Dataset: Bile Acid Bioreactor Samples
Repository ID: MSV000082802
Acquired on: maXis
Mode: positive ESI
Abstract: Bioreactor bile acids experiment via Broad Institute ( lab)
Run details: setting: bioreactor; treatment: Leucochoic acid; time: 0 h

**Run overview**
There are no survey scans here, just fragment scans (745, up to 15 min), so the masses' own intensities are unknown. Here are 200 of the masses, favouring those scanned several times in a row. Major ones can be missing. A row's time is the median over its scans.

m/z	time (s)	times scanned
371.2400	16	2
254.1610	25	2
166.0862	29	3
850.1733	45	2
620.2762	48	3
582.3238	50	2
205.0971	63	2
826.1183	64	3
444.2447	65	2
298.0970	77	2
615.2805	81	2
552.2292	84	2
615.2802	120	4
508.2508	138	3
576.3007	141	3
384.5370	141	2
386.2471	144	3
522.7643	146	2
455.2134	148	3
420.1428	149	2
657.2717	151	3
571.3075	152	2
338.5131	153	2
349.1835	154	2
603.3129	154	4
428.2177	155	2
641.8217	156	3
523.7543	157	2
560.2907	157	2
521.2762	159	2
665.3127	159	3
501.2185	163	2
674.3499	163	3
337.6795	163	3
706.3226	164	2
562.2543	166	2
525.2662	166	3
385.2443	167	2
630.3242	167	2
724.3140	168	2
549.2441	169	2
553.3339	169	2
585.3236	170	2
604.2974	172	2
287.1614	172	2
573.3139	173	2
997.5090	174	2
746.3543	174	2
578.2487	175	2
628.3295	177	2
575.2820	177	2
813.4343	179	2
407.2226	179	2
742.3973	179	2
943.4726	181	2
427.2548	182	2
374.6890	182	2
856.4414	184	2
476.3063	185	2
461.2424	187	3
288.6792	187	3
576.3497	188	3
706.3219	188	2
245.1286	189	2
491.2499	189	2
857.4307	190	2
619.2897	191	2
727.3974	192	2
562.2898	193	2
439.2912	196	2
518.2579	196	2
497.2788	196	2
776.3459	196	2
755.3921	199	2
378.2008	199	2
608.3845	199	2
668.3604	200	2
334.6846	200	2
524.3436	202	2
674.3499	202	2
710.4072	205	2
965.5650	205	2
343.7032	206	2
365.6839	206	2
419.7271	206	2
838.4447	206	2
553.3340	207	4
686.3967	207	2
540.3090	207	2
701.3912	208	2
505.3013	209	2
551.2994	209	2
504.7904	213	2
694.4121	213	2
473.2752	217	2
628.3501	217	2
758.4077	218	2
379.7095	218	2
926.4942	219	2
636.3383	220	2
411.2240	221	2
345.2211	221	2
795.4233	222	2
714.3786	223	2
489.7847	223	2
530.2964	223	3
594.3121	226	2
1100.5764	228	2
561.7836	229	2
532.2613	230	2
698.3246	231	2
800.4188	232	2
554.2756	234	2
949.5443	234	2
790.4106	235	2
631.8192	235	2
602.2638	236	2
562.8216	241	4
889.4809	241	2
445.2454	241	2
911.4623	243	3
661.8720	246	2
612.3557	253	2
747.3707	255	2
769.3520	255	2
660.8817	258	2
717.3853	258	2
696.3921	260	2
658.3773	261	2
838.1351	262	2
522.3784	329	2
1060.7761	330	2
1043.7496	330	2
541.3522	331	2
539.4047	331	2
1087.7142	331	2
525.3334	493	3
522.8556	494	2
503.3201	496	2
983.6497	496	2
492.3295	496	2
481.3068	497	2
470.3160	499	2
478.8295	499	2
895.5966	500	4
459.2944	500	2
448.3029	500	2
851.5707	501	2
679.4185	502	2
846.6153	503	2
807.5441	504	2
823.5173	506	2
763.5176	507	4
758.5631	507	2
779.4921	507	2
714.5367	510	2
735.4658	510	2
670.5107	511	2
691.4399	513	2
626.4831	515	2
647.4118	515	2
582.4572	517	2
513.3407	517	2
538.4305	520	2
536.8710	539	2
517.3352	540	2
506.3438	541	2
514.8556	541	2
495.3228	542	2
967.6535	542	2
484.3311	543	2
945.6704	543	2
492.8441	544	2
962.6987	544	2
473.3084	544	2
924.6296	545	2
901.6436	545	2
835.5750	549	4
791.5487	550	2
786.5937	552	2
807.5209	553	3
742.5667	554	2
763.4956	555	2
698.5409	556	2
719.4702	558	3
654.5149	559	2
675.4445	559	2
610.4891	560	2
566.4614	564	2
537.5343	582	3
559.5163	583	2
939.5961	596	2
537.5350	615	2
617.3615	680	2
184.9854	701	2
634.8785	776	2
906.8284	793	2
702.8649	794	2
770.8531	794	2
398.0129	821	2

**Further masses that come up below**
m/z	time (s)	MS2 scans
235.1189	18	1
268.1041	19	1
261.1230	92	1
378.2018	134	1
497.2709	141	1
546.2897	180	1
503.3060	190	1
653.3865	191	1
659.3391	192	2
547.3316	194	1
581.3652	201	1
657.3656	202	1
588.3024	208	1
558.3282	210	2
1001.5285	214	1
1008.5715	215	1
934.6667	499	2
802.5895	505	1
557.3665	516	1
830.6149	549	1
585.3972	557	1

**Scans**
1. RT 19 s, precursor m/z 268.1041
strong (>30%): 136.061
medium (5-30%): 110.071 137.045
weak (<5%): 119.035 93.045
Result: [M+H]+ of C10H13N5O4: Adenosine, Nc1ncnc2c1ncn2C1OC(CO)C(O)C1O. Confidence 0.91.
Chance of each structure for C10H13N5O4 [M+H]+: Adenosine, Nc1ncnc2c1ncn2C1OC(CO)C(O)C1O: 0.91 | none of these: 0.09
Assigned peaks: m/z 93.045 C5H5N2+ (loss of C5H9N3O4) | m/z 110.071 C5H8N3+ (loss of C5H6N2O4) | m/z 136.061 C5H6N5+ protonated adenine | m/z 137.045 C5H5N4O+ (loss of C5H9NO3)

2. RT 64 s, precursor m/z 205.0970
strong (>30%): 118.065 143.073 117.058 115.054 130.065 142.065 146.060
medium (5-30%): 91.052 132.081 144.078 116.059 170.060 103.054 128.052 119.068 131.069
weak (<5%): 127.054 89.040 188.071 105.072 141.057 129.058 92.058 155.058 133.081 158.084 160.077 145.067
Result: [M+H]+ of Tryptophan (C11H12N2O2); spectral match. NC(Cc1c[nH]c2ccccc12)C(=O)O.
Assigned peaks: m/z 89.040 C7H5+ (loss of C4H8N2O2) | m/z 103.054 C8H7+ (loss of C3H6N2O2) | m/z 115.054 C9H7+ (loss of C2H6N2O2) | m/z 118.065 C8H8N+ (loss of C3H5NO2) | m/z 127.054 C10H7+ (loss of CH6N2O2) | m/z 130.065 C9H8N+ indolylmethyl (quinolinium) | m/z 132.081 C9H10N+ (loss of C2H3NO2) | m/z 142.065 C10H8N+ (loss of CH5NO2) | m/z 146.060 C9H8NO+ (loss of C2H5NO) | m/z 170.060 C11H8NO+ (loss of H2O + NH3)

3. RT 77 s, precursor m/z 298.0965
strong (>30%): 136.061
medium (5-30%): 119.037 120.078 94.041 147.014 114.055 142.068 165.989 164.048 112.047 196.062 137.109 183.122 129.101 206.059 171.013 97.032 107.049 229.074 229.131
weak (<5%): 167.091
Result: [M+H]+ of C11H15N5O3S; probably 5'-methylthioadenosine, CSCC1OC(n2cnc3c(N)ncnc32)C(O)C1O or a near isomer. Confidence 0.85. Likely class: 5'-deoxyribonucleosides.
Chance of each structure for C11H15N5O3S [M+H]+: 5'-methylthioadenosine, CSCC1OC(n2cnc3c(N)ncnc32)C(O)C1O: 0.48 | none of these: 0.52
Assigned peaks: m/z 94.041 C4H4N3+ | m/z 107.049 C7H7O+ (loss of C4H9N5O2S) | m/z 114.055 C5H8NO2+ (loss of C6H8N4OS) | m/z 136.061 C5H6N5+ (loss of C6H10O3S) | m/z 142.068 C7H12NS+ (loss of C4H4N4O3) | m/z 164.048 C4H10N3O2S+ (loss of C7H6N2O) | m/z 167.091 C7H11N4O+ (loss of C4H5NO2S) | m/z 171.013 C7H7O3S+ (loss of C4H9N5) | m/z 183.122 C8H15N4O+ (loss of C3HNO2S) | m/z 196.062 C10H6N5+ | m/z 206.059 C6H12N3O3S+ (loss of C5H4N2)

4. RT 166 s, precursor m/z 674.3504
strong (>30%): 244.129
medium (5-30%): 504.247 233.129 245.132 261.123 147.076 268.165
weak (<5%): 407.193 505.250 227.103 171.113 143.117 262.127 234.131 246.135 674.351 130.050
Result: [M+H]+ of C32H47N7O9; a weak lead is CC(N)C(=O)NC(C(=O)N1CCCC1C(=O)NC(Cc1ccc(O)cc1)C(=O)N1CCCC1C(=O)NC(CCC(N)=O)C(=O)O)C(C)C or something close to it. Confidence 0.51.
Assigned peaks: m/z 147.076 C5H11N2O3+ | m/z 233.129 C13H17N2O2+ | m/z 261.123 C14H17N2O3+ | m/z 268.165 C13H22N3O3+ | m/z 674.351 precursor

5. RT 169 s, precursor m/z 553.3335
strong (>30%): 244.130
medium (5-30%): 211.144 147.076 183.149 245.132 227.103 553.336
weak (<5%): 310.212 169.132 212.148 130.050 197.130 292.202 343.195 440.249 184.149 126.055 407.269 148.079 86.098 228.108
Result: [M+H]+ of C26H44N6O7; a weak lead is CC(C)CC(N)C(=O)N1CCCC1C(=O)NC(C(=O)N1CCCC1C(=O)NC(CCC(N)=O)C(=O)O)C(C)C or something close to it. Confidence 0.54.
Assigned peaks: m/z 147.076 C5H11N2O3+ | m/z 183.149 C10H19N2O+ | m/z 211.144 C11H19N2O2+ | m/z 244.130 C10H18N3O4+ | m/z 553.336 precursor

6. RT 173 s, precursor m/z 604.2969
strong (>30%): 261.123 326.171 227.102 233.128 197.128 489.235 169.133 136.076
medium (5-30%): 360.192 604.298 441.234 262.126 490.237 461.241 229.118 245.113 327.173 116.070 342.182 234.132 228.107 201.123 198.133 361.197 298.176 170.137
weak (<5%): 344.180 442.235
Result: [M+H]+ of C29H41N5O9; probably beta-casochemotide-1, CC(C)C(NC(=O)C1CCCN1C(=O)C(N)Cc1ccc(O)cc1)C(=O)NC(CCC(=O)O)C(=O)N1CCCC1C(=O)O or a near isomer. Confidence 0.74.
Assigned peaks: m/z 116.070 C5H10NO2+ | m/z 136.076 C8H10NO+ | m/z 169.133 C9H17N2O+ | m/z 197.128 C10H17N2O2+ | m/z 201.123 C9H17N2O3+ | m/z 227.102 C10H15N2O4+ | m/z 229.118 C10H17N2O4+ | m/z 233.128 C13H17N2O2+ | m/z 245.113 C10H17N2O5+ | m/z 261.123 C14H17N2O3+ | m/z 298.176 C14H24N3O4+ | m/z 342.182 C19H24N3O3+ | m/z 489.235 C24H33N4O7+ (loss of C5H9NO2) | m/z 604.298 precursor

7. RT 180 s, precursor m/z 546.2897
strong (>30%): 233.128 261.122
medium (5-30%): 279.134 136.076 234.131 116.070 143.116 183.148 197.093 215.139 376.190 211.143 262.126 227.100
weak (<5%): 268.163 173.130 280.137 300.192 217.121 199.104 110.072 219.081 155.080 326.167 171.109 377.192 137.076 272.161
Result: [M+H]+ of C27H39N5O7; a weak lead is CC(N)C(=O)NC(C(=O)N1CCCC1C(=O)NC(Cc1ccc(O)cc1)C(=O)N1CCCC1C(=O)O)C(C)C or something close to it. A better scan would help confirm this. Confidence 0.55.
Assigned peaks: m/z 116.070 C5H10NO2+ | m/z 136.076 C8H10NO+ | m/z 183.148 C10H19N2O+ | m/z 197.093 C9H13N2O3+ | m/z 211.143 C11H19N2O2+ | m/z 215.139 C10H19N2O3+ | m/z 233.128 C13H17N2O2+ | m/z 279.134 C14H19N2O4+

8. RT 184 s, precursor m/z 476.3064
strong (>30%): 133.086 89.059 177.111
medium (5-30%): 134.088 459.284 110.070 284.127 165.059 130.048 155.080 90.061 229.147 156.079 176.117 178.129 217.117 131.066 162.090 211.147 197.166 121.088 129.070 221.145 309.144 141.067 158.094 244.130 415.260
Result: [M+NH4]+ of C20H42O11, probably decaethylene glycol, OCCOCCOCCOCCOCCOCCOCCOCCOCCOCCO. Confidence 0.83.
Chance of each structure for C20H42O11 [M+NH4]+: decaethylene glycol, OCCOCCOCCOCCOCCOCCOCCOCCOCCOCCO: 0.83 | none of these: 0.17
Assigned peaks: m/z 89.059 C4H9O2+ | m/z 129.070 C10H9+ | m/z 133.086 C6H13O3+ | m/z 162.090 C10H12NO+ | m/z 177.111 C8H17O4+ | m/z 211.147 C16H19+ | m/z 459.284 C20H43O11+ (loss of NH3)

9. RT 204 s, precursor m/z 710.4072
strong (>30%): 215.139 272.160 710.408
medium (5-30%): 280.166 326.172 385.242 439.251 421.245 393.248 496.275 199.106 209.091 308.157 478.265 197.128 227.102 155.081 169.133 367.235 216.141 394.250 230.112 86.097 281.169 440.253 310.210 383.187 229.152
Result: [M+H]+ of C33H55N7O10; a weak lead is CC(C)CC(NC(=O)C(NC(=O)C1CCCN1C(=O)C(N)CCC(=O)O)C(C)C)C(=O)NCC(=O)N1CCCC1C(=O)NC(C(=O)O)C(C)C or something close to it. Confidence 0.65. Likely class: Polypeptides.
Assigned peaks: m/z 86.097 C5H12N+ | m/z 155.081 C7H11N2O2+ | m/z 169.133 C9H17N2O+ | m/z 197.128 C10H17N2O2+ | m/z 199.106 C9H15N2O3+ | m/z 209.091 C10H13N2O3+ | m/z 215.139 C10H19N2O3+ | m/z 229.152 C11H21N2O3+ | m/z 280.166 C14H22N3O3+ | m/z 710.408 precursor

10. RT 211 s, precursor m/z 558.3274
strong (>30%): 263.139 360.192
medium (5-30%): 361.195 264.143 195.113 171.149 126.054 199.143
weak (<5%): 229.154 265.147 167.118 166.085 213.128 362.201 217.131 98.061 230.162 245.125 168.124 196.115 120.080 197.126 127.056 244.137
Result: [M+H]+ of C29H43N5O6; probably CC(C)C(N)C(=O)NC(C(=O)N1CCCC1C(=O)N1CCCC1C(=O)NC(Cc1ccccc1)C(=O)O)C(C)C or a near isomer. Confidence 0.78.
Assigned peaks: m/z 126.054 C6H8NO2+ | m/z 171.149 C9H19N2O+ | m/z 195.113 C10H15N2O2+ | m/z 229.154 C11H21N2O3+ | m/z 263.139 C14H19N2O3+ | m/z 360.192 C19H26N3O4+ (loss of C10H18N2O2)

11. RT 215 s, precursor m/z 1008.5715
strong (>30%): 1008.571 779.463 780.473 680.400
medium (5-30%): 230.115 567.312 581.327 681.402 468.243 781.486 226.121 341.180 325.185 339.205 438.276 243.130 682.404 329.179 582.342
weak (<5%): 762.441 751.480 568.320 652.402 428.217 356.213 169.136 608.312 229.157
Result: [M+H]+ of C46H77N11O14; a weak lead is CCC(C)C(NC(=O)C(CCC(=O)O)NC(=O)C(CC(C)C)NC(=O)C(CCC(N)=O)NC(=O)C1CCCN1C(=O)C(N)C(C)C)C(=O)NC(C(=O)N1CCCC1C(=O)NC(CC(N)=O)C(=O)O)C(C)C or something close to it. Confidence 0.61.

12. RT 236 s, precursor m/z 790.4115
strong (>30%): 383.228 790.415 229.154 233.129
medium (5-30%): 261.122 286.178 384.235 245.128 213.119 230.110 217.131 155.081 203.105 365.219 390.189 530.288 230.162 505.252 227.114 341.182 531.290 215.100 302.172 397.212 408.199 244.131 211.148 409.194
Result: [M+H]+ of C41H55N7O9; a weak lead is CCC(C)C(NC(=O)C1CCCN1C(=O)CNC(=O)C1CCCN1C(=O)C(Cc1ccccc1)NC(=O)C1CCCN1C(=O)C(N)Cc1ccc(O)cc1)C(=O)O or something close to it. Confidence 0.68.
Assigned peaks: m/z 155.081 C7H11N2O2+ | m/z 211.148 C16H19+ | m/z 213.119 C5H17N4O5+ | m/z 229.154 C11H21N2O3+ | m/z 230.162 C9H20N5O2+ | m/z 233.129 C13H17N2O2+ | m/z 245.128 C14H17N2O2+ | m/z 790.415 precursor

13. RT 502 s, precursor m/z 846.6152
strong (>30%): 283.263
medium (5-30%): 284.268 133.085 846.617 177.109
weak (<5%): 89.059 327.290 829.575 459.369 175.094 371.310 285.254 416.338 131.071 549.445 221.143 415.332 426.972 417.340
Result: [M+NH4]+ of C42H84O15; probably CCCCCCCCCCCCCCCC(=O)OCCOCCOCCOCCOCCOCCOCCOCCOCCOCCOCCOCCOCCO or a near isomer. Confidence 0.73.
Assigned peaks: m/z 133.085 C6H13O3+ | m/z 283.263 C18H35O2+ | m/z 846.617 precursor

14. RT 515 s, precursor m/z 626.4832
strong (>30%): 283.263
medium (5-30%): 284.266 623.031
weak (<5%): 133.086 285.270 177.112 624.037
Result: [M+NH4]+ of C32H64O10; a weak lead is CCCCCCCCCCCCCCCC(=O)OCCOCCOCCOCCOCCOCCOCCOCCO or something close to it. Confidence 0.70.
Assigned peaks: m/z 283.263 C18H35O2+

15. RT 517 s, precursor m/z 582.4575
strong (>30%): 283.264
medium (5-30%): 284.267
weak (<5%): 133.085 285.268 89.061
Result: [M+NH4]+ of C30H60O9; probably CCCCCCCCCCCCCCCC(=O)OCCOCCOCCOCCOCCOCCOCCO or a near isomer. Confidence 0.75. Likely class: Fatty Acyls.
Assigned peaks: m/z 283.264 C18H35O2+

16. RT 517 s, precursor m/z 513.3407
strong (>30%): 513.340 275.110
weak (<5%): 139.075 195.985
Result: [M+Na]+ of C26H50O8; probably CCCCCCCCCCCCCCCC(=O)OCCOCCOCCOCCOCC(=O)O or a near isomer. A better scan would help confirm this. Confidence 0.73.

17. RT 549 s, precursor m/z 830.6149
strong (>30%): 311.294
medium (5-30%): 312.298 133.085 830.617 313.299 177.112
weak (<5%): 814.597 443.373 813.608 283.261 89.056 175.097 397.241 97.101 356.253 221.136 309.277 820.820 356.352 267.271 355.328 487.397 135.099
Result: [M+NH4]+ of C42H84O14; probably CCCCCCCCCCCCCCCCCC(=O)OCCOCCOCCOCCOCCOCCOCCOCCOCCOCCOCCOCCO or a near isomer. Confidence 0.71.
Assigned peaks: m/z 133.085 C6H13O3+ | m/z 177.112 C8H17O4+ | m/z 311.294 C20H39O2+ | m/z 830.617 precursor

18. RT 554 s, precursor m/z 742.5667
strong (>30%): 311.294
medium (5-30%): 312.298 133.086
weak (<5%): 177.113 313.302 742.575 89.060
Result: [M+NH4]+ of C38H76O12; a weak lead is CCCCCCCCCCCCCCCCCC(=O)OCCOCCOCCOCCOCCOCCOCCOCCOCCOCCO or something close to it. Confidence 0.69. Likely class: Fatty Acyls.
Assigned peaks: m/z 133.086 C6H13O3+ | m/z 177.113 C8H17O4+ | m/z 311.294 C20H39O2+ | m/z 742.575 precursor

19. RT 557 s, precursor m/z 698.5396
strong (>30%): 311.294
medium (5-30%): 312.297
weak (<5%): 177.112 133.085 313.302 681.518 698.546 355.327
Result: [M+NH4]+ of C36H72O11; probably CCCCCCCCCCCCCCCCCC(=O)OCCOCCOCCOCCOCCOCCOCCOCCOCCO or a near isomer. Confidence 0.73. Likely class: Fatty Acyls.
Assigned peaks: m/z 311.294 C20H39O2+ | m/z 698.546 precursor

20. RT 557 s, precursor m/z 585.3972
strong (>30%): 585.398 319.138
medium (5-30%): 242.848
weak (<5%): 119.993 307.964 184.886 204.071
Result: [M+Na]+ of C30H58O9; a weak lead is CCCCCCCCCCCCCCCCCC(=O)OCCOCCOCCOCCOCCOCC(=O)O or something close to it. A better scan would help confirm this. Confidence 0.65.

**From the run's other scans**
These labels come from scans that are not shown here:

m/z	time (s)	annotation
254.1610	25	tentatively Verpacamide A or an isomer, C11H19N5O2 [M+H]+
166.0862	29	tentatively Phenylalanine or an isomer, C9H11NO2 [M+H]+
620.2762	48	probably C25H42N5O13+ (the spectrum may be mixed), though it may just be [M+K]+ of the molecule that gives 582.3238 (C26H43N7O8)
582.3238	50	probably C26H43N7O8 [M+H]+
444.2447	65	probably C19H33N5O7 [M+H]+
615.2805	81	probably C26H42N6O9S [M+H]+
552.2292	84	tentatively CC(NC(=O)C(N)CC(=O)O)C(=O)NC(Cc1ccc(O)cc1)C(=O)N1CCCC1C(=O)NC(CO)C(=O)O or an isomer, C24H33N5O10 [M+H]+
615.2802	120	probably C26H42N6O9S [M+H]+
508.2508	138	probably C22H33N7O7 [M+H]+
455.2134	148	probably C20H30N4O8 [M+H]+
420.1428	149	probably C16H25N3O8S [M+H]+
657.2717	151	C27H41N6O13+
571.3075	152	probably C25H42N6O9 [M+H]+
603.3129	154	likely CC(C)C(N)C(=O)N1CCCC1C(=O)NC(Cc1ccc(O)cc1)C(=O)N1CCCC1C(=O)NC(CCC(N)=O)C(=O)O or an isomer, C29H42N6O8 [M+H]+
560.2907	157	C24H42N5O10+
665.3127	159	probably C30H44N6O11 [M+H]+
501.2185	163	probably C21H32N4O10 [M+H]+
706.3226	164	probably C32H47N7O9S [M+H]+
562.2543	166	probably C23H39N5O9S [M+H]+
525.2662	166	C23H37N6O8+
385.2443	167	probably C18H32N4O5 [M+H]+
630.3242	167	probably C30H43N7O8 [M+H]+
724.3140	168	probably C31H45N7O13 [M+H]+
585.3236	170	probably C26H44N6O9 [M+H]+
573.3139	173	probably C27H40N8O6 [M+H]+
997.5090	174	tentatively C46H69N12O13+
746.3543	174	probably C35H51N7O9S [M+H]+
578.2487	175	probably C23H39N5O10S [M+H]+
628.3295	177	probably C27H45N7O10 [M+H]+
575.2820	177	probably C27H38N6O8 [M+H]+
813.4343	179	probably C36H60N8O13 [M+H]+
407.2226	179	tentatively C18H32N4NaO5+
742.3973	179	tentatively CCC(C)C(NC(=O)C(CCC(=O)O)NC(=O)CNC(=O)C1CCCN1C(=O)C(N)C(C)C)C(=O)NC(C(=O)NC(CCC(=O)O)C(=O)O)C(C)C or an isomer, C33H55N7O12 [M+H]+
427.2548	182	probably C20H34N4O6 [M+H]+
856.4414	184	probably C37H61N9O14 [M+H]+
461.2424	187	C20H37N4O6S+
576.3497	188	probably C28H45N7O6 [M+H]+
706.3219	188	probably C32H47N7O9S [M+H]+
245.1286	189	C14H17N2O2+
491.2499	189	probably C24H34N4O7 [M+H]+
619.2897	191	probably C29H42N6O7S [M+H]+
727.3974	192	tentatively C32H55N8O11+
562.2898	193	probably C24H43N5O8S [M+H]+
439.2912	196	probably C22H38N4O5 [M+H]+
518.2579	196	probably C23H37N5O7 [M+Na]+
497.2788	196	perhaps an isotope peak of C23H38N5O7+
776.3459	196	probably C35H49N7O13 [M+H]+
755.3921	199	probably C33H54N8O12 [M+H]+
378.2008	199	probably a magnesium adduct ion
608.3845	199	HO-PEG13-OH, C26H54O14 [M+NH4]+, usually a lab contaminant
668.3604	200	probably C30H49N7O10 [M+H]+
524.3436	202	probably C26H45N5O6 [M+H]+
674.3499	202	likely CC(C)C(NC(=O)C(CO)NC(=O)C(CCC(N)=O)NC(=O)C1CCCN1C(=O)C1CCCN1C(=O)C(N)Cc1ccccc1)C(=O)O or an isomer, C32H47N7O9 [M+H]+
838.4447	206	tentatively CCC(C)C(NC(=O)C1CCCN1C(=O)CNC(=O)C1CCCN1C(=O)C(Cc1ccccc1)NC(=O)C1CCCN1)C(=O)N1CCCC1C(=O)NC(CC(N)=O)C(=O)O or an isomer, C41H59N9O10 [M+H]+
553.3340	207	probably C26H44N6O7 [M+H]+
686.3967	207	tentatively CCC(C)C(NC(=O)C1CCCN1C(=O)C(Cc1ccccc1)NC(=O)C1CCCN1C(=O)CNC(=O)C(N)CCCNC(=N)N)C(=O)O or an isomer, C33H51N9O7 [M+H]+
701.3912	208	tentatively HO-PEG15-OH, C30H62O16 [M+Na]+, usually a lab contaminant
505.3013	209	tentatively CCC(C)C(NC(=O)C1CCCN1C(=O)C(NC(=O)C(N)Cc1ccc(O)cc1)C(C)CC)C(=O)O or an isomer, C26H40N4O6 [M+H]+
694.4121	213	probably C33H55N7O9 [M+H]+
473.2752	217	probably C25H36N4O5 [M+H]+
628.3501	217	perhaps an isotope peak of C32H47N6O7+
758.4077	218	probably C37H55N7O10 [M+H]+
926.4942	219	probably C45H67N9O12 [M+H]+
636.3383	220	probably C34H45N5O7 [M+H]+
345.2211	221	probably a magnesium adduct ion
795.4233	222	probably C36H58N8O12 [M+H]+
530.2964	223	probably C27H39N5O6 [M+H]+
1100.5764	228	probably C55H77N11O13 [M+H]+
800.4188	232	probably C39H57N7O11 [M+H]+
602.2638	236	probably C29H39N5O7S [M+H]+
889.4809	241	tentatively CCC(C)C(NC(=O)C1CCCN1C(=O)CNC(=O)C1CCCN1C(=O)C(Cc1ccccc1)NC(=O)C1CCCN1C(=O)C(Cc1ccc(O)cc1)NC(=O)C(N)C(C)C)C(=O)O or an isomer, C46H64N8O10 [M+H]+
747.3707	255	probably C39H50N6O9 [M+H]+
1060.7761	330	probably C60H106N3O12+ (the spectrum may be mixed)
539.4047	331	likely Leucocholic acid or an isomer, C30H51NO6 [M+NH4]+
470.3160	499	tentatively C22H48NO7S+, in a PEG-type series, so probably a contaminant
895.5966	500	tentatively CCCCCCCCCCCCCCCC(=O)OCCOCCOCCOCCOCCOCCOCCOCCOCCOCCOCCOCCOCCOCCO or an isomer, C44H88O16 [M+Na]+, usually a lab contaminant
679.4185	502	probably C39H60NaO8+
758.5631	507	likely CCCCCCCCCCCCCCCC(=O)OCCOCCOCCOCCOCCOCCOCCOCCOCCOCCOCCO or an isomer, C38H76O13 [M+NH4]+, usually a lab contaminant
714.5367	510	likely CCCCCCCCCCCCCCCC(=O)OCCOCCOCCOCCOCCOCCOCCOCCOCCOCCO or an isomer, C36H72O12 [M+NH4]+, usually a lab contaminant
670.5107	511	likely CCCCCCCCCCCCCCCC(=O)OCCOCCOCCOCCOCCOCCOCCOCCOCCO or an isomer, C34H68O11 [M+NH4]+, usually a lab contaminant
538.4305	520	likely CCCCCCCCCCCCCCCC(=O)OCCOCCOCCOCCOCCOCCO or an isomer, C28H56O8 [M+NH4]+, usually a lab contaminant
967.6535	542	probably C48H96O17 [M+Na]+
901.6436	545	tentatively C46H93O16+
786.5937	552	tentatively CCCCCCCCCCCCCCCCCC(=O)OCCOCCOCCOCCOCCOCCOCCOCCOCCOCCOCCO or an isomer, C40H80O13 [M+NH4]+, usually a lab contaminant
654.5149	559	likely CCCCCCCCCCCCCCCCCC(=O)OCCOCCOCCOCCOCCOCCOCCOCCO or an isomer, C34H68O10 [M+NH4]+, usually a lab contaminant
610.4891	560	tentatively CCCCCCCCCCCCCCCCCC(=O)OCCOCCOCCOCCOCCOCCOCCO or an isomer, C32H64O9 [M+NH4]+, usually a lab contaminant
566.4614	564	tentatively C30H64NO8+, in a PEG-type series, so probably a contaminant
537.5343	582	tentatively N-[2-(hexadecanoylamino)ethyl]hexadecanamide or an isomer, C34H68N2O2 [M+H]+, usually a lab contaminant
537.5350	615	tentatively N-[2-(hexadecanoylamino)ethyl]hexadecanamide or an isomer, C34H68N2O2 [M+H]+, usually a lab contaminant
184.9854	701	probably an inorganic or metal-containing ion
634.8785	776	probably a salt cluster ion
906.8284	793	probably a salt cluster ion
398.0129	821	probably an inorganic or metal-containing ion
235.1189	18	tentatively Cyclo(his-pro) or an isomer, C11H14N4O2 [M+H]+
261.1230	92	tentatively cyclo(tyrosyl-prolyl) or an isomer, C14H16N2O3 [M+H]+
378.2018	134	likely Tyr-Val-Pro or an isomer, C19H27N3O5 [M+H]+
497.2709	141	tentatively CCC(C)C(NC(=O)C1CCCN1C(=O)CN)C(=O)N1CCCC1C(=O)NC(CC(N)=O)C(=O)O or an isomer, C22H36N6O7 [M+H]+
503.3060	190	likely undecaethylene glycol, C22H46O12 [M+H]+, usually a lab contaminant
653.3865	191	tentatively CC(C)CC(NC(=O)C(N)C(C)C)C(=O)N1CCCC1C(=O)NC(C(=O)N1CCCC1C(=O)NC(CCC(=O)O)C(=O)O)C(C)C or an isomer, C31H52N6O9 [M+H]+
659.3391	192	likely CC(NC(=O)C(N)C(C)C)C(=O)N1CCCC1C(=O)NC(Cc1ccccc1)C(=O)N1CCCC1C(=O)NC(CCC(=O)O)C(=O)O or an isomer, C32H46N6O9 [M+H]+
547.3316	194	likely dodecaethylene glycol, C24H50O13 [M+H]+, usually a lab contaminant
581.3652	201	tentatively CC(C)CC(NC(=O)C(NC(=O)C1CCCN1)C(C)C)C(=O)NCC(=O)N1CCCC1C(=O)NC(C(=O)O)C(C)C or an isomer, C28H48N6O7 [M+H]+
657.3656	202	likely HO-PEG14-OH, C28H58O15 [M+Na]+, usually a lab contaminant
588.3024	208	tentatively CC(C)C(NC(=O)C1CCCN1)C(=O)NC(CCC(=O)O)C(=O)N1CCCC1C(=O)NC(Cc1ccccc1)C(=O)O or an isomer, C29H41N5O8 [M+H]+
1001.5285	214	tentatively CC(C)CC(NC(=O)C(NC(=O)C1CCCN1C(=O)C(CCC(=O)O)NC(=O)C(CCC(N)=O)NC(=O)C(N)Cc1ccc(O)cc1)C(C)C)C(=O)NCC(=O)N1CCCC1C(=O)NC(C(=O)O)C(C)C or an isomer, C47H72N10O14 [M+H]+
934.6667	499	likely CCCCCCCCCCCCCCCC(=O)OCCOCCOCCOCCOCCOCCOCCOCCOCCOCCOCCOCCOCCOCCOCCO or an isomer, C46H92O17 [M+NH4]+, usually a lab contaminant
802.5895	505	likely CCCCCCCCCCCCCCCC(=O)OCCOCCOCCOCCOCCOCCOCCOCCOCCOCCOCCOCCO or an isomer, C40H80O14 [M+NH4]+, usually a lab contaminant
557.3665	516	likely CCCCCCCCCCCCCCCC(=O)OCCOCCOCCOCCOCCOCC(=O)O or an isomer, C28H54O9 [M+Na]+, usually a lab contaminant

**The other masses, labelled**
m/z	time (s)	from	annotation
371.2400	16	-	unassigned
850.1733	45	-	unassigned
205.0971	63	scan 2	putatively Tryptophan, C11H12N2O2 [M+H]+
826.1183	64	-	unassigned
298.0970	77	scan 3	likely 5'-methylthioadenosine or an isomer, C11H15N5O3S [M+H]+
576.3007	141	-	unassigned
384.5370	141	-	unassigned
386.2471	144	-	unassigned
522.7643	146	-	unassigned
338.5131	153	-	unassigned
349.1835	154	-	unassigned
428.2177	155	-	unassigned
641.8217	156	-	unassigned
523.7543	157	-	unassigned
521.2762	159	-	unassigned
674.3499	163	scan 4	tentatively CC(N)C(=O)NC(C(=O)N1CCCC1C(=O)NC(Cc1ccc(O)cc1)C(=O)N1CCCC1C(=O)NC(CCC(N)=O)C(=O)O)C(C)C or an isomer, C32H47N7O9 [M+H]+
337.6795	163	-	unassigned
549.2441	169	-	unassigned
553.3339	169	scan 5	tentatively CC(C)CC(N)C(=O)N1CCCC1C(=O)NC(C(=O)N1CCCC1C(=O)NC(CCC(N)=O)C(=O)O)C(C)C or an isomer, C26H44N6O7 [M+H]+
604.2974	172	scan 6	likely beta-casochemotide-1 or an isomer, C29H41N5O9 [M+H]+
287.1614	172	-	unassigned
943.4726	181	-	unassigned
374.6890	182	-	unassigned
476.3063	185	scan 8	likely decaethylene glycol, C20H42O11 [M+NH4]+, usually a lab contaminant
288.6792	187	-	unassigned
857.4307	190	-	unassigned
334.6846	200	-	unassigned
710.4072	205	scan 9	tentatively CC(C)CC(NC(=O)C(NC(=O)C1CCCN1C(=O)C(N)CCC(=O)O)C(C)C)C(=O)NCC(=O)N1CCCC1C(=O)NC(C(=O)O)C(C)C or an isomer, C33H55N7O10 [M+H]+
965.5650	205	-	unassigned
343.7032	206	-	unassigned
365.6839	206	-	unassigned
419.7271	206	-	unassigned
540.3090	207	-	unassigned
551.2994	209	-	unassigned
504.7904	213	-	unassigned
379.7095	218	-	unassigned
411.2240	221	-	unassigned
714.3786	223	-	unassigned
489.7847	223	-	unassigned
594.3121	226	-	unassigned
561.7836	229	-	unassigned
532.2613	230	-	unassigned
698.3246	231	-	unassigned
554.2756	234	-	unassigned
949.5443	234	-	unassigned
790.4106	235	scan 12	tentatively CCC(C)C(NC(=O)C1CCCN1C(=O)CNC(=O)C1CCCN1C(=O)C(Cc1ccccc1)NC(=O)C1CCCN1C(=O)C(N)Cc1ccc(O)cc1)C(=O)O or an isomer, C41H55N7O9 [M+H]+
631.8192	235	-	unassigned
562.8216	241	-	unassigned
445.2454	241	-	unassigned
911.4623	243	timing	probably [M+Na]+ of the molecule that gives 889.4809 (C46H64N8O10)
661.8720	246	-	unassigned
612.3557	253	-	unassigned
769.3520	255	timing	probably [M+Na]+ of the molecule that gives 747.3707 (C39H50N6O9)
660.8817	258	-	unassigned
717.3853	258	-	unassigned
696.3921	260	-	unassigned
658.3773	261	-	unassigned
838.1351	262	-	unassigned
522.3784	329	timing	probably [M+H]+ of the molecule that gives 539.4047 (likely Leucocholic acid or an isomer)
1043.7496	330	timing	probably [2M+H]+ of the molecule that gives 539.4047 (likely Leucocholic acid or an isomer)
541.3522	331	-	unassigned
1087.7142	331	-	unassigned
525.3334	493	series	likely an ethoxylated polymer, one of a series 44.026 Da apart in neutral mass
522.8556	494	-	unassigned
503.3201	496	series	likely an ethoxylated polymer, one of a series 44.026 Da apart in neutral mass
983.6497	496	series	likely an ethoxylated polymer, one of a series 44.026 Da apart in neutral mass
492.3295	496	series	likely an ethoxylated polymer, one of a series 44.026 Da apart in neutral mass
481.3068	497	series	likely an ethoxylated polymer, one of a series 44.026 Da apart in neutral mass
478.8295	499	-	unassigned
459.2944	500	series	likely an ethoxylated polymer, one of a series 44.026 Da apart in neutral mass
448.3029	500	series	likely an ethoxylated polymer, one of a series 44.026 Da apart in neutral mass
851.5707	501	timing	probably [M+Na]+ of the molecule that gives 846.6153 (C42H84O15), usually a lab contaminant
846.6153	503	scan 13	likely CCCCCCCCCCCCCCCC(=O)OCCOCCOCCOCCOCCOCCOCCOCCOCCOCCOCCOCCOCCO or an isomer, C42H84O15 [M+NH4]+, usually a lab contaminant
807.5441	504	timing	probably [M+Na]+ of the molecule that gives 802.5895 (C40H80O14), usually a lab contaminant
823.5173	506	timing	probably [M+K]+ of the molecule that gives 802.5895 (C40H80O14), usually a lab contaminant
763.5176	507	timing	probably [M+Na]+ of the molecule that gives 758.5631 (C38H76O13), usually a lab contaminant
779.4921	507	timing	probably [M+K]+ of the molecule that gives 758.5631 (C38H76O13), usually a lab contaminant
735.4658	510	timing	probably [M+K]+ of the molecule that gives 714.5367 (C36H72O12), usually a lab contaminant
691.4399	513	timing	probably [M+K]+ of the molecule that gives 670.5107 (C34H68O11), usually a lab contaminant
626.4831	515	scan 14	tentatively CCCCCCCCCCCCCCCC(=O)OCCOCCOCCOCCOCCOCCOCCOCCO or an isomer, C32H64O10 [M+NH4]+, usually a lab contaminant
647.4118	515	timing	probably [M+K]+ of the molecule that gives 626.4831 (C32H64O10), usually a lab contaminant
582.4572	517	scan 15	likely CCCCCCCCCCCCCCCC(=O)OCCOCCOCCOCCOCCOCCOCCO or an isomer, C30H60O9 [M+NH4]+, usually a lab contaminant
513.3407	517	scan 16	likely CCCCCCCCCCCCCCCC(=O)OCCOCCOCCOCCOCC(=O)O or an isomer, C26H50O8 [M+Na]+, usually a lab contaminant
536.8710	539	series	likely an ethoxylated polymer, one of a series 44.026 Da apart in neutral mass
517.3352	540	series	likely an ethoxylated polymer, one of a series 44.026 Da apart in neutral mass
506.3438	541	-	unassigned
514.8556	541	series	likely an ethoxylated polymer, one of a series 44.026 Da apart in neutral mass
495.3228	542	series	likely an ethoxylated polymer, one of a series 44.026 Da apart in neutral mass
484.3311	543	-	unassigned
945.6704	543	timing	probably [M+H]+ of the molecule that gives 967.6535 (C48H96O17)
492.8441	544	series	likely an ethoxylated polymer, one of a series 44.026 Da apart in neutral mass
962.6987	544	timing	probably [M+NH4]+ of the molecule that gives 967.6535 (C48H96O17)
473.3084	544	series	likely an ethoxylated polymer, one of a series 44.026 Da apart in neutral mass
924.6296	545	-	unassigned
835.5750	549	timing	probably [M+Na]+ of the molecule that gives 830.6149 (C42H84O14), usually a lab contaminant
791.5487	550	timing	probably [M+Na]+ of the molecule that gives 786.5937 (C40H80O13), usually a lab contaminant
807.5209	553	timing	probably [M+K]+ of the molecule that gives 786.5937 (C40H80O13), usually a lab contaminant
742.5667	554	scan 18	tentatively CCCCCCCCCCCCCCCCCC(=O)OCCOCCOCCOCCOCCOCCOCCOCCOCCOCCO or an isomer, C38H76O12 [M+NH4]+, usually a lab contaminant
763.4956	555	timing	probably [M+K]+ of the molecule that gives 742.5667 (C38H76O12), usually a lab contaminant
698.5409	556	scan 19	likely CCCCCCCCCCCCCCCCCC(=O)OCCOCCOCCOCCOCCOCCOCCOCCOCCO or an isomer, C36H72O11 [M+NH4]+, usually a lab contaminant
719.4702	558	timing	probably [M+K]+ of the molecule that gives 698.5409 (C36H72O11), usually a lab contaminant
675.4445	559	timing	probably [M+K]+ of the molecule that gives 654.5149 (C34H68O10), usually a lab contaminant
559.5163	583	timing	probably [M+Na]+ of the molecule that gives 537.5343 (tentatively N-[2-(hexadecanoylamino)ethyl]hexadecanamide or an isomer), usually a lab contaminant
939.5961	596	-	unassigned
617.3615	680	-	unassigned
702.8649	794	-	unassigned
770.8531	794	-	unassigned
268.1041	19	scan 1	Adenosine, C10H13N5O4 [M+H]+
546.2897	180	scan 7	tentatively CC(N)C(=O)NC(C(=O)N1CCCC1C(=O)NC(Cc1ccc(O)cc1)C(=O)N1CCCC1C(=O)O)C(C)C or an isomer, C27H39N5O7 [M+H]+
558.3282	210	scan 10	likely CC(C)C(N)C(=O)NC(C(=O)N1CCCC1C(=O)N1CCCC1C(=O)NC(Cc1ccccc1)C(=O)O)C(C)C or an isomer, C29H43N5O6 [M+H]+
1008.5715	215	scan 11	tentatively CCC(C)C(NC(=O)C(CCC(=O)O)NC(=O)C(CC(C)C)NC(=O)C(CCC(N)=O)NC(=O)C1CCCN1C(=O)C(N)C(C)C)C(=O)NC(C(=O)N1CCCC1C(=O)NC(CC(N)=O)C(=O)O)C(C)C or an isomer, C46H77N11O14 [M+H]+
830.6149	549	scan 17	likely CCCCCCCCCCCCCCCCCC(=O)OCCOCCOCCOCCOCCOCCOCCOCCOCCOCCOCCOCCO or an isomer, C42H84O14 [M+NH4]+, usually a lab contaminant
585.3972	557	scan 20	tentatively CCCCCCCCCCCCCCCCCC(=O)OCCOCCOCCOCCOCCOCC(=O)O or an isomer, C30H58O9 [M+Na]+, usually a lab contaminant

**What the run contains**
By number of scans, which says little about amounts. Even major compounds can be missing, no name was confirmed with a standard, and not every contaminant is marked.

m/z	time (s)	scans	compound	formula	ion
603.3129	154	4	likely CC(C)C(N)C(=O)N1CCCC1C(=O)NC(Cc1ccc(O)cc1)C(=O)N1CCCC1C(=O)NC(CCC(N)=O)C(=O)O or an isomer	C29H42N6O8	[M+H]+
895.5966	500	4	tentatively CCCCCCCCCCCCCCCC(=O)OCCOCCOCCOCCOCCOCCOCCOCCOCCOCCOCCOCCOCCOCCO or an isomer, usually a lab contaminant	C44H88O16	[M+Na]+
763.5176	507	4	likely CCCCCCCCCCCCCCCC(=O)OCCOCCOCCOCCOCCOCCOCCOCCOCCOCCOCCO or an isomer, usually a lab contaminant	C38H76O13	probably [M+Na]+
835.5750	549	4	likely CCCCCCCCCCCCCCCCCC(=O)OCCOCCOCCOCCOCCOCCOCCOCCOCCOCCOCCOCCO or an isomer, usually a lab contaminant	C42H84O14	probably [M+Na]+
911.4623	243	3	tentatively CCC(C)C(NC(=O)C1CCCN1C(=O)CNC(=O)C1CCCN1C(=O)C(Cc1ccccc1)NC(=O)C1CCCN1C(=O)C(Cc1ccc(O)cc1)NC(=O)C(N)C(C)C)C(=O)O or an isomer	C46H64N8O10	probably [M+Na]+
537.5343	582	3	tentatively N-[2-(hexadecanoylamino)ethyl]hexadecanamide or an isomer, usually a lab contaminant	C34H68N2O2	[M+H]+
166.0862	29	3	tentatively Phenylalanine or an isomer	C9H11NO2	[M+H]+
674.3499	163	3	tentatively CC(N)C(=O)NC(C(=O)N1CCCC1C(=O)NC(Cc1ccc(O)cc1)C(=O)N1CCCC1C(=O)NC(CCC(N)=O)C(=O)O)C(C)C or an isomer	C32H47N7O9	[M+H]+
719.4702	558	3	likely CCCCCCCCCCCCCCCCCC(=O)OCCOCCOCCOCCOCCOCCOCCOCCOCCO or an isomer, usually a lab contaminant	C36H72O11	probably [M+K]+
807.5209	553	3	tentatively CCCCCCCCCCCCCCCCCC(=O)OCCOCCOCCOCCOCCOCCOCCOCCOCCOCCOCCO or an isomer, usually a lab contaminant	C40H80O13	probably [M+K]+
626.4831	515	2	tentatively CCCCCCCCCCCCCCCC(=O)OCCOCCOCCOCCOCCOCCOCCOCCO or an isomer, usually a lab contaminant	C32H64O10	[M+NH4]+
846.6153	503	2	likely CCCCCCCCCCCCCCCC(=O)OCCOCCOCCOCCOCCOCCOCCOCCOCCOCCOCCOCCOCCO or an isomer, usually a lab contaminant	C42H84O15	[M+NH4]+
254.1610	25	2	tentatively Verpacamide A or an isomer	C11H19N5O2	[M+H]+
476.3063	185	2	likely decaethylene glycol, usually a lab contaminant	C20H42O11	[M+NH4]+
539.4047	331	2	likely Leucocholic acid or an isomer	C30H51NO6	[M+NH4]+
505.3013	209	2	tentatively CCC(C)C(NC(=O)C1CCCN1C(=O)C(NC(=O)C(N)Cc1ccc(O)cc1)C(C)CC)C(=O)O or an isomer	C26H40N4O6	[M+H]+
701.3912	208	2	tentatively HO-PEG15-OH, usually a lab contaminant	C30H62O16	[M+Na]+
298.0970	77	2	likely 5'-methylthioadenosine or an isomer	C11H15N5O3S	[M+H]+
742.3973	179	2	tentatively CCC(C)C(NC(=O)C(CCC(=O)O)NC(=O)CNC(=O)C1CCCN1C(=O)C(N)C(C)C)C(=O)NC(C(=O)NC(CCC(=O)O)C(=O)O)C(C)C or an isomer	C33H55N7O12	[M+H]+
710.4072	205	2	tentatively CC(C)CC(NC(=O)C(NC(=O)C1CCCN1C(=O)C(N)CCC(=O)O)C(C)C)C(=O)NCC(=O)N1CCCC1C(=O)NC(C(=O)O)C(C)C or an isomer	C33H55N7O10	[M+H]+
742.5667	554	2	tentatively CCCCCCCCCCCCCCCCCC(=O)OCCOCCOCCOCCOCCOCCOCCOCCOCCOCCO or an isomer, usually a lab contaminant	C38H76O12	[M+NH4]+
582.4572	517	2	likely CCCCCCCCCCCCCCCC(=O)OCCOCCOCCOCCOCCOCCOCCO or an isomer, usually a lab contaminant	C30H60O9	[M+NH4]+
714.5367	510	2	likely CCCCCCCCCCCCCCCC(=O)OCCOCCOCCOCCOCCOCCOCCOCCOCCOCCO or an isomer, usually a lab contaminant	C36H72O12	[M+NH4]+
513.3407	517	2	likely CCCCCCCCCCCCCCCC(=O)OCCOCCOCCOCCOCC(=O)O or an isomer, usually a lab contaminant	C26H50O8	[M+Na]+
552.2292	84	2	tentatively CC(NC(=O)C(N)CC(=O)O)C(=O)NC(Cc1ccc(O)cc1)C(=O)N1CCCC1C(=O)NC(CO)C(=O)O or an isomer	C24H33N5O10	[M+H]+
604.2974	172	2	likely beta-casochemotide-1 or an isomer	C29H41N5O9	[M+H]+
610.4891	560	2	tentatively CCCCCCCCCCCCCCCCCC(=O)OCCOCCOCCOCCOCCOCCOCCO or an isomer, usually a lab contaminant	C32H64O9	[M+NH4]+
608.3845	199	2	HO-PEG13-OH, usually a lab contaminant	C26H54O14	[M+NH4]+
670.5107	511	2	likely CCCCCCCCCCCCCCCC(=O)OCCOCCOCCOCCOCCOCCOCCOCCOCCO or an isomer, usually a lab contaminant	C34H68O11	[M+NH4]+
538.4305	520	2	likely CCCCCCCCCCCCCCCC(=O)OCCOCCOCCOCCOCCOCCO or an isomer, usually a lab contaminant	C28H56O8	[M+NH4]+
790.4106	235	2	tentatively CCC(C)C(NC(=O)C1CCCN1C(=O)CNC(=O)C1CCCN1C(=O)C(Cc1ccccc1)NC(=O)C1CCCN1C(=O)C(N)Cc1ccc(O)cc1)C(=O)O or an isomer	C41H55N7O9	[M+H]+
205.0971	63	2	putatively Tryptophan	C11H12N2O2	[M+H]+
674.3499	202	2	likely CC(C)C(NC(=O)C(CO)NC(=O)C(CCC(N)=O)NC(=O)C1CCCN1C(=O)C1CCCN1C(=O)C(N)Cc1ccccc1)C(=O)O or an isomer	C32H47N7O9	[M+H]+
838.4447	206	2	tentatively CCC(C)C(NC(=O)C1CCCN1C(=O)CNC(=O)C1CCCN1C(=O)C(Cc1ccccc1)NC(=O)C1CCCN1)C(=O)N1CCCC1C(=O)NC(CC(N)=O)C(=O)O or an isomer	C41H59N9O10	[M+H]+
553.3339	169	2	tentatively CC(C)CC(N)C(=O)N1CCCC1C(=O)NC(C(=O)N1CCCC1C(=O)NC(CCC(N)=O)C(=O)O)C(C)C or an isomer	C26H44N6O7	[M+H]+
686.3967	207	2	tentatively CCC(C)C(NC(=O)C1CCCN1C(=O)C(Cc1ccccc1)NC(=O)C1CCCN1C(=O)CNC(=O)C(N)CCCNC(=N)N)C(=O)O or an isomer	C33H51N9O7	[M+H]+
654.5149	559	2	likely CCCCCCCCCCCCCCCCCC(=O)OCCOCCOCCOCCOCCOCCOCCOCCO or an isomer, usually a lab contaminant	C34H68O10	[M+NH4]+
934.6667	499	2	likely CCCCCCCCCCCCCCCC(=O)OCCOCCOCCOCCOCCOCCOCCOCCOCCOCCOCCOCCOCCOCCOCCO or an isomer, usually a lab contaminant	C46H92O17	[M+NH4]+
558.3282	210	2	likely CC(C)C(N)C(=O)NC(C(=O)N1CCCC1C(=O)N1CCCC1C(=O)NC(Cc1ccccc1)C(=O)O)C(C)C or an isomer	C29H43N5O6	[M+H]+
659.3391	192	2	likely CC(NC(=O)C(N)C(C)C)C(=O)N1CCCC1C(=O)NC(Cc1ccccc1)C(=O)N1CCCC1C(=O)NC(CCC(=O)O)C(=O)O or an isomer	C32H46N6O9	[M+H]+
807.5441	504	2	likely CCCCCCCCCCCCCCCC(=O)OCCOCCOCCOCCOCCOCCOCCOCCOCCOCCOCCOCCO or an isomer, usually a lab contaminant	C40H80O14	probably [M+Na]+
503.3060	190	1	likely undecaethylene glycol, usually a lab contaminant	C22H46O12	[M+H]+
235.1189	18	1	tentatively Cyclo(his-pro) or an isomer	C11H14N4O2	[M+H]+
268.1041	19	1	Adenosine	C10H13N5O4	[M+H]+
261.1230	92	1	tentatively cyclo(tyrosyl-prolyl) or an isomer	C14H16N2O3	[M+H]+
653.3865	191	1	tentatively CC(C)CC(NC(=O)C(N)C(C)C)C(=O)N1CCCC1C(=O)NC(C(=O)N1CCCC1C(=O)NC(CCC(=O)O)C(=O)O)C(C)C or an isomer	C31H52N6O9	[M+H]+
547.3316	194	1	likely dodecaethylene glycol, usually a lab contaminant	C24H50O13	[M+H]+
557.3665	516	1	likely CCCCCCCCCCCCCCCC(=O)OCCOCCOCCOCCOCCOCC(=O)O or an isomer, usually a lab contaminant	C28H54O9	[M+Na]+
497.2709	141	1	tentatively CCC(C)C(NC(=O)C1CCCN1C(=O)CN)C(=O)N1CCCC1C(=O)NC(CC(N)=O)C(=O)O or an isomer	C22H36N6O7	[M+H]+
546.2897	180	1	tentatively CC(N)C(=O)NC(C(=O)N1CCCC1C(=O)NC(Cc1ccc(O)cc1)C(=O)N1CCCC1C(=O)O)C(C)C or an isomer	C27H39N5O7	[M+H]+
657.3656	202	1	likely HO-PEG14-OH, usually a lab contaminant	C28H58O15	[M+Na]+
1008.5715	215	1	tentatively CCC(C)C(NC(=O)C(CCC(=O)O)NC(=O)C(CC(C)C)NC(=O)C(CCC(N)=O)NC(=O)C1CCCN1C(=O)C(N)C(C)C)C(=O)NC(C(=O)N1CCCC1C(=O)NC(CC(N)=O)C(=O)O)C(C)C or an isomer	C46H77N11O14	[M+H]+
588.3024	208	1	tentatively CC(C)C(NC(=O)C1CCCN1)C(=O)NC(CCC(=O)O)C(=O)N1CCCC1C(=O)NC(Cc1ccccc1)C(=O)O or an isomer	C29H41N5O8	[M+H]+
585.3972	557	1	tentatively CCCCCCCCCCCCCCCCCC(=O)OCCOCCOCCOCCOCCOCC(=O)O or an isomer, usually a lab contaminant	C30H58O9	[M+Na]+
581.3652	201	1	tentatively CC(C)CC(NC(=O)C(NC(=O)C1CCCN1)C(C)C)C(=O)NCC(=O)N1CCCC1C(=O)NC(C(=O)O)C(C)C or an isomer	C28H48N6O7	[M+H]+
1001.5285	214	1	tentatively CC(C)CC(NC(=O)C(NC(=O)C1CCCN1C(=O)C(CCC(=O)O)NC(=O)C(CCC(N)=O)NC(=O)C(N)Cc1ccc(O)cc1)C(C)C)C(=O)NCC(=O)N1CCCC1C(=O)NC(C(=O)O)C(C)C or an isomer	C47H72N10O14	[M+H]+
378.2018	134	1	likely Tyr-Val-Pro or an isomer	C19H27N3O5	[M+H]+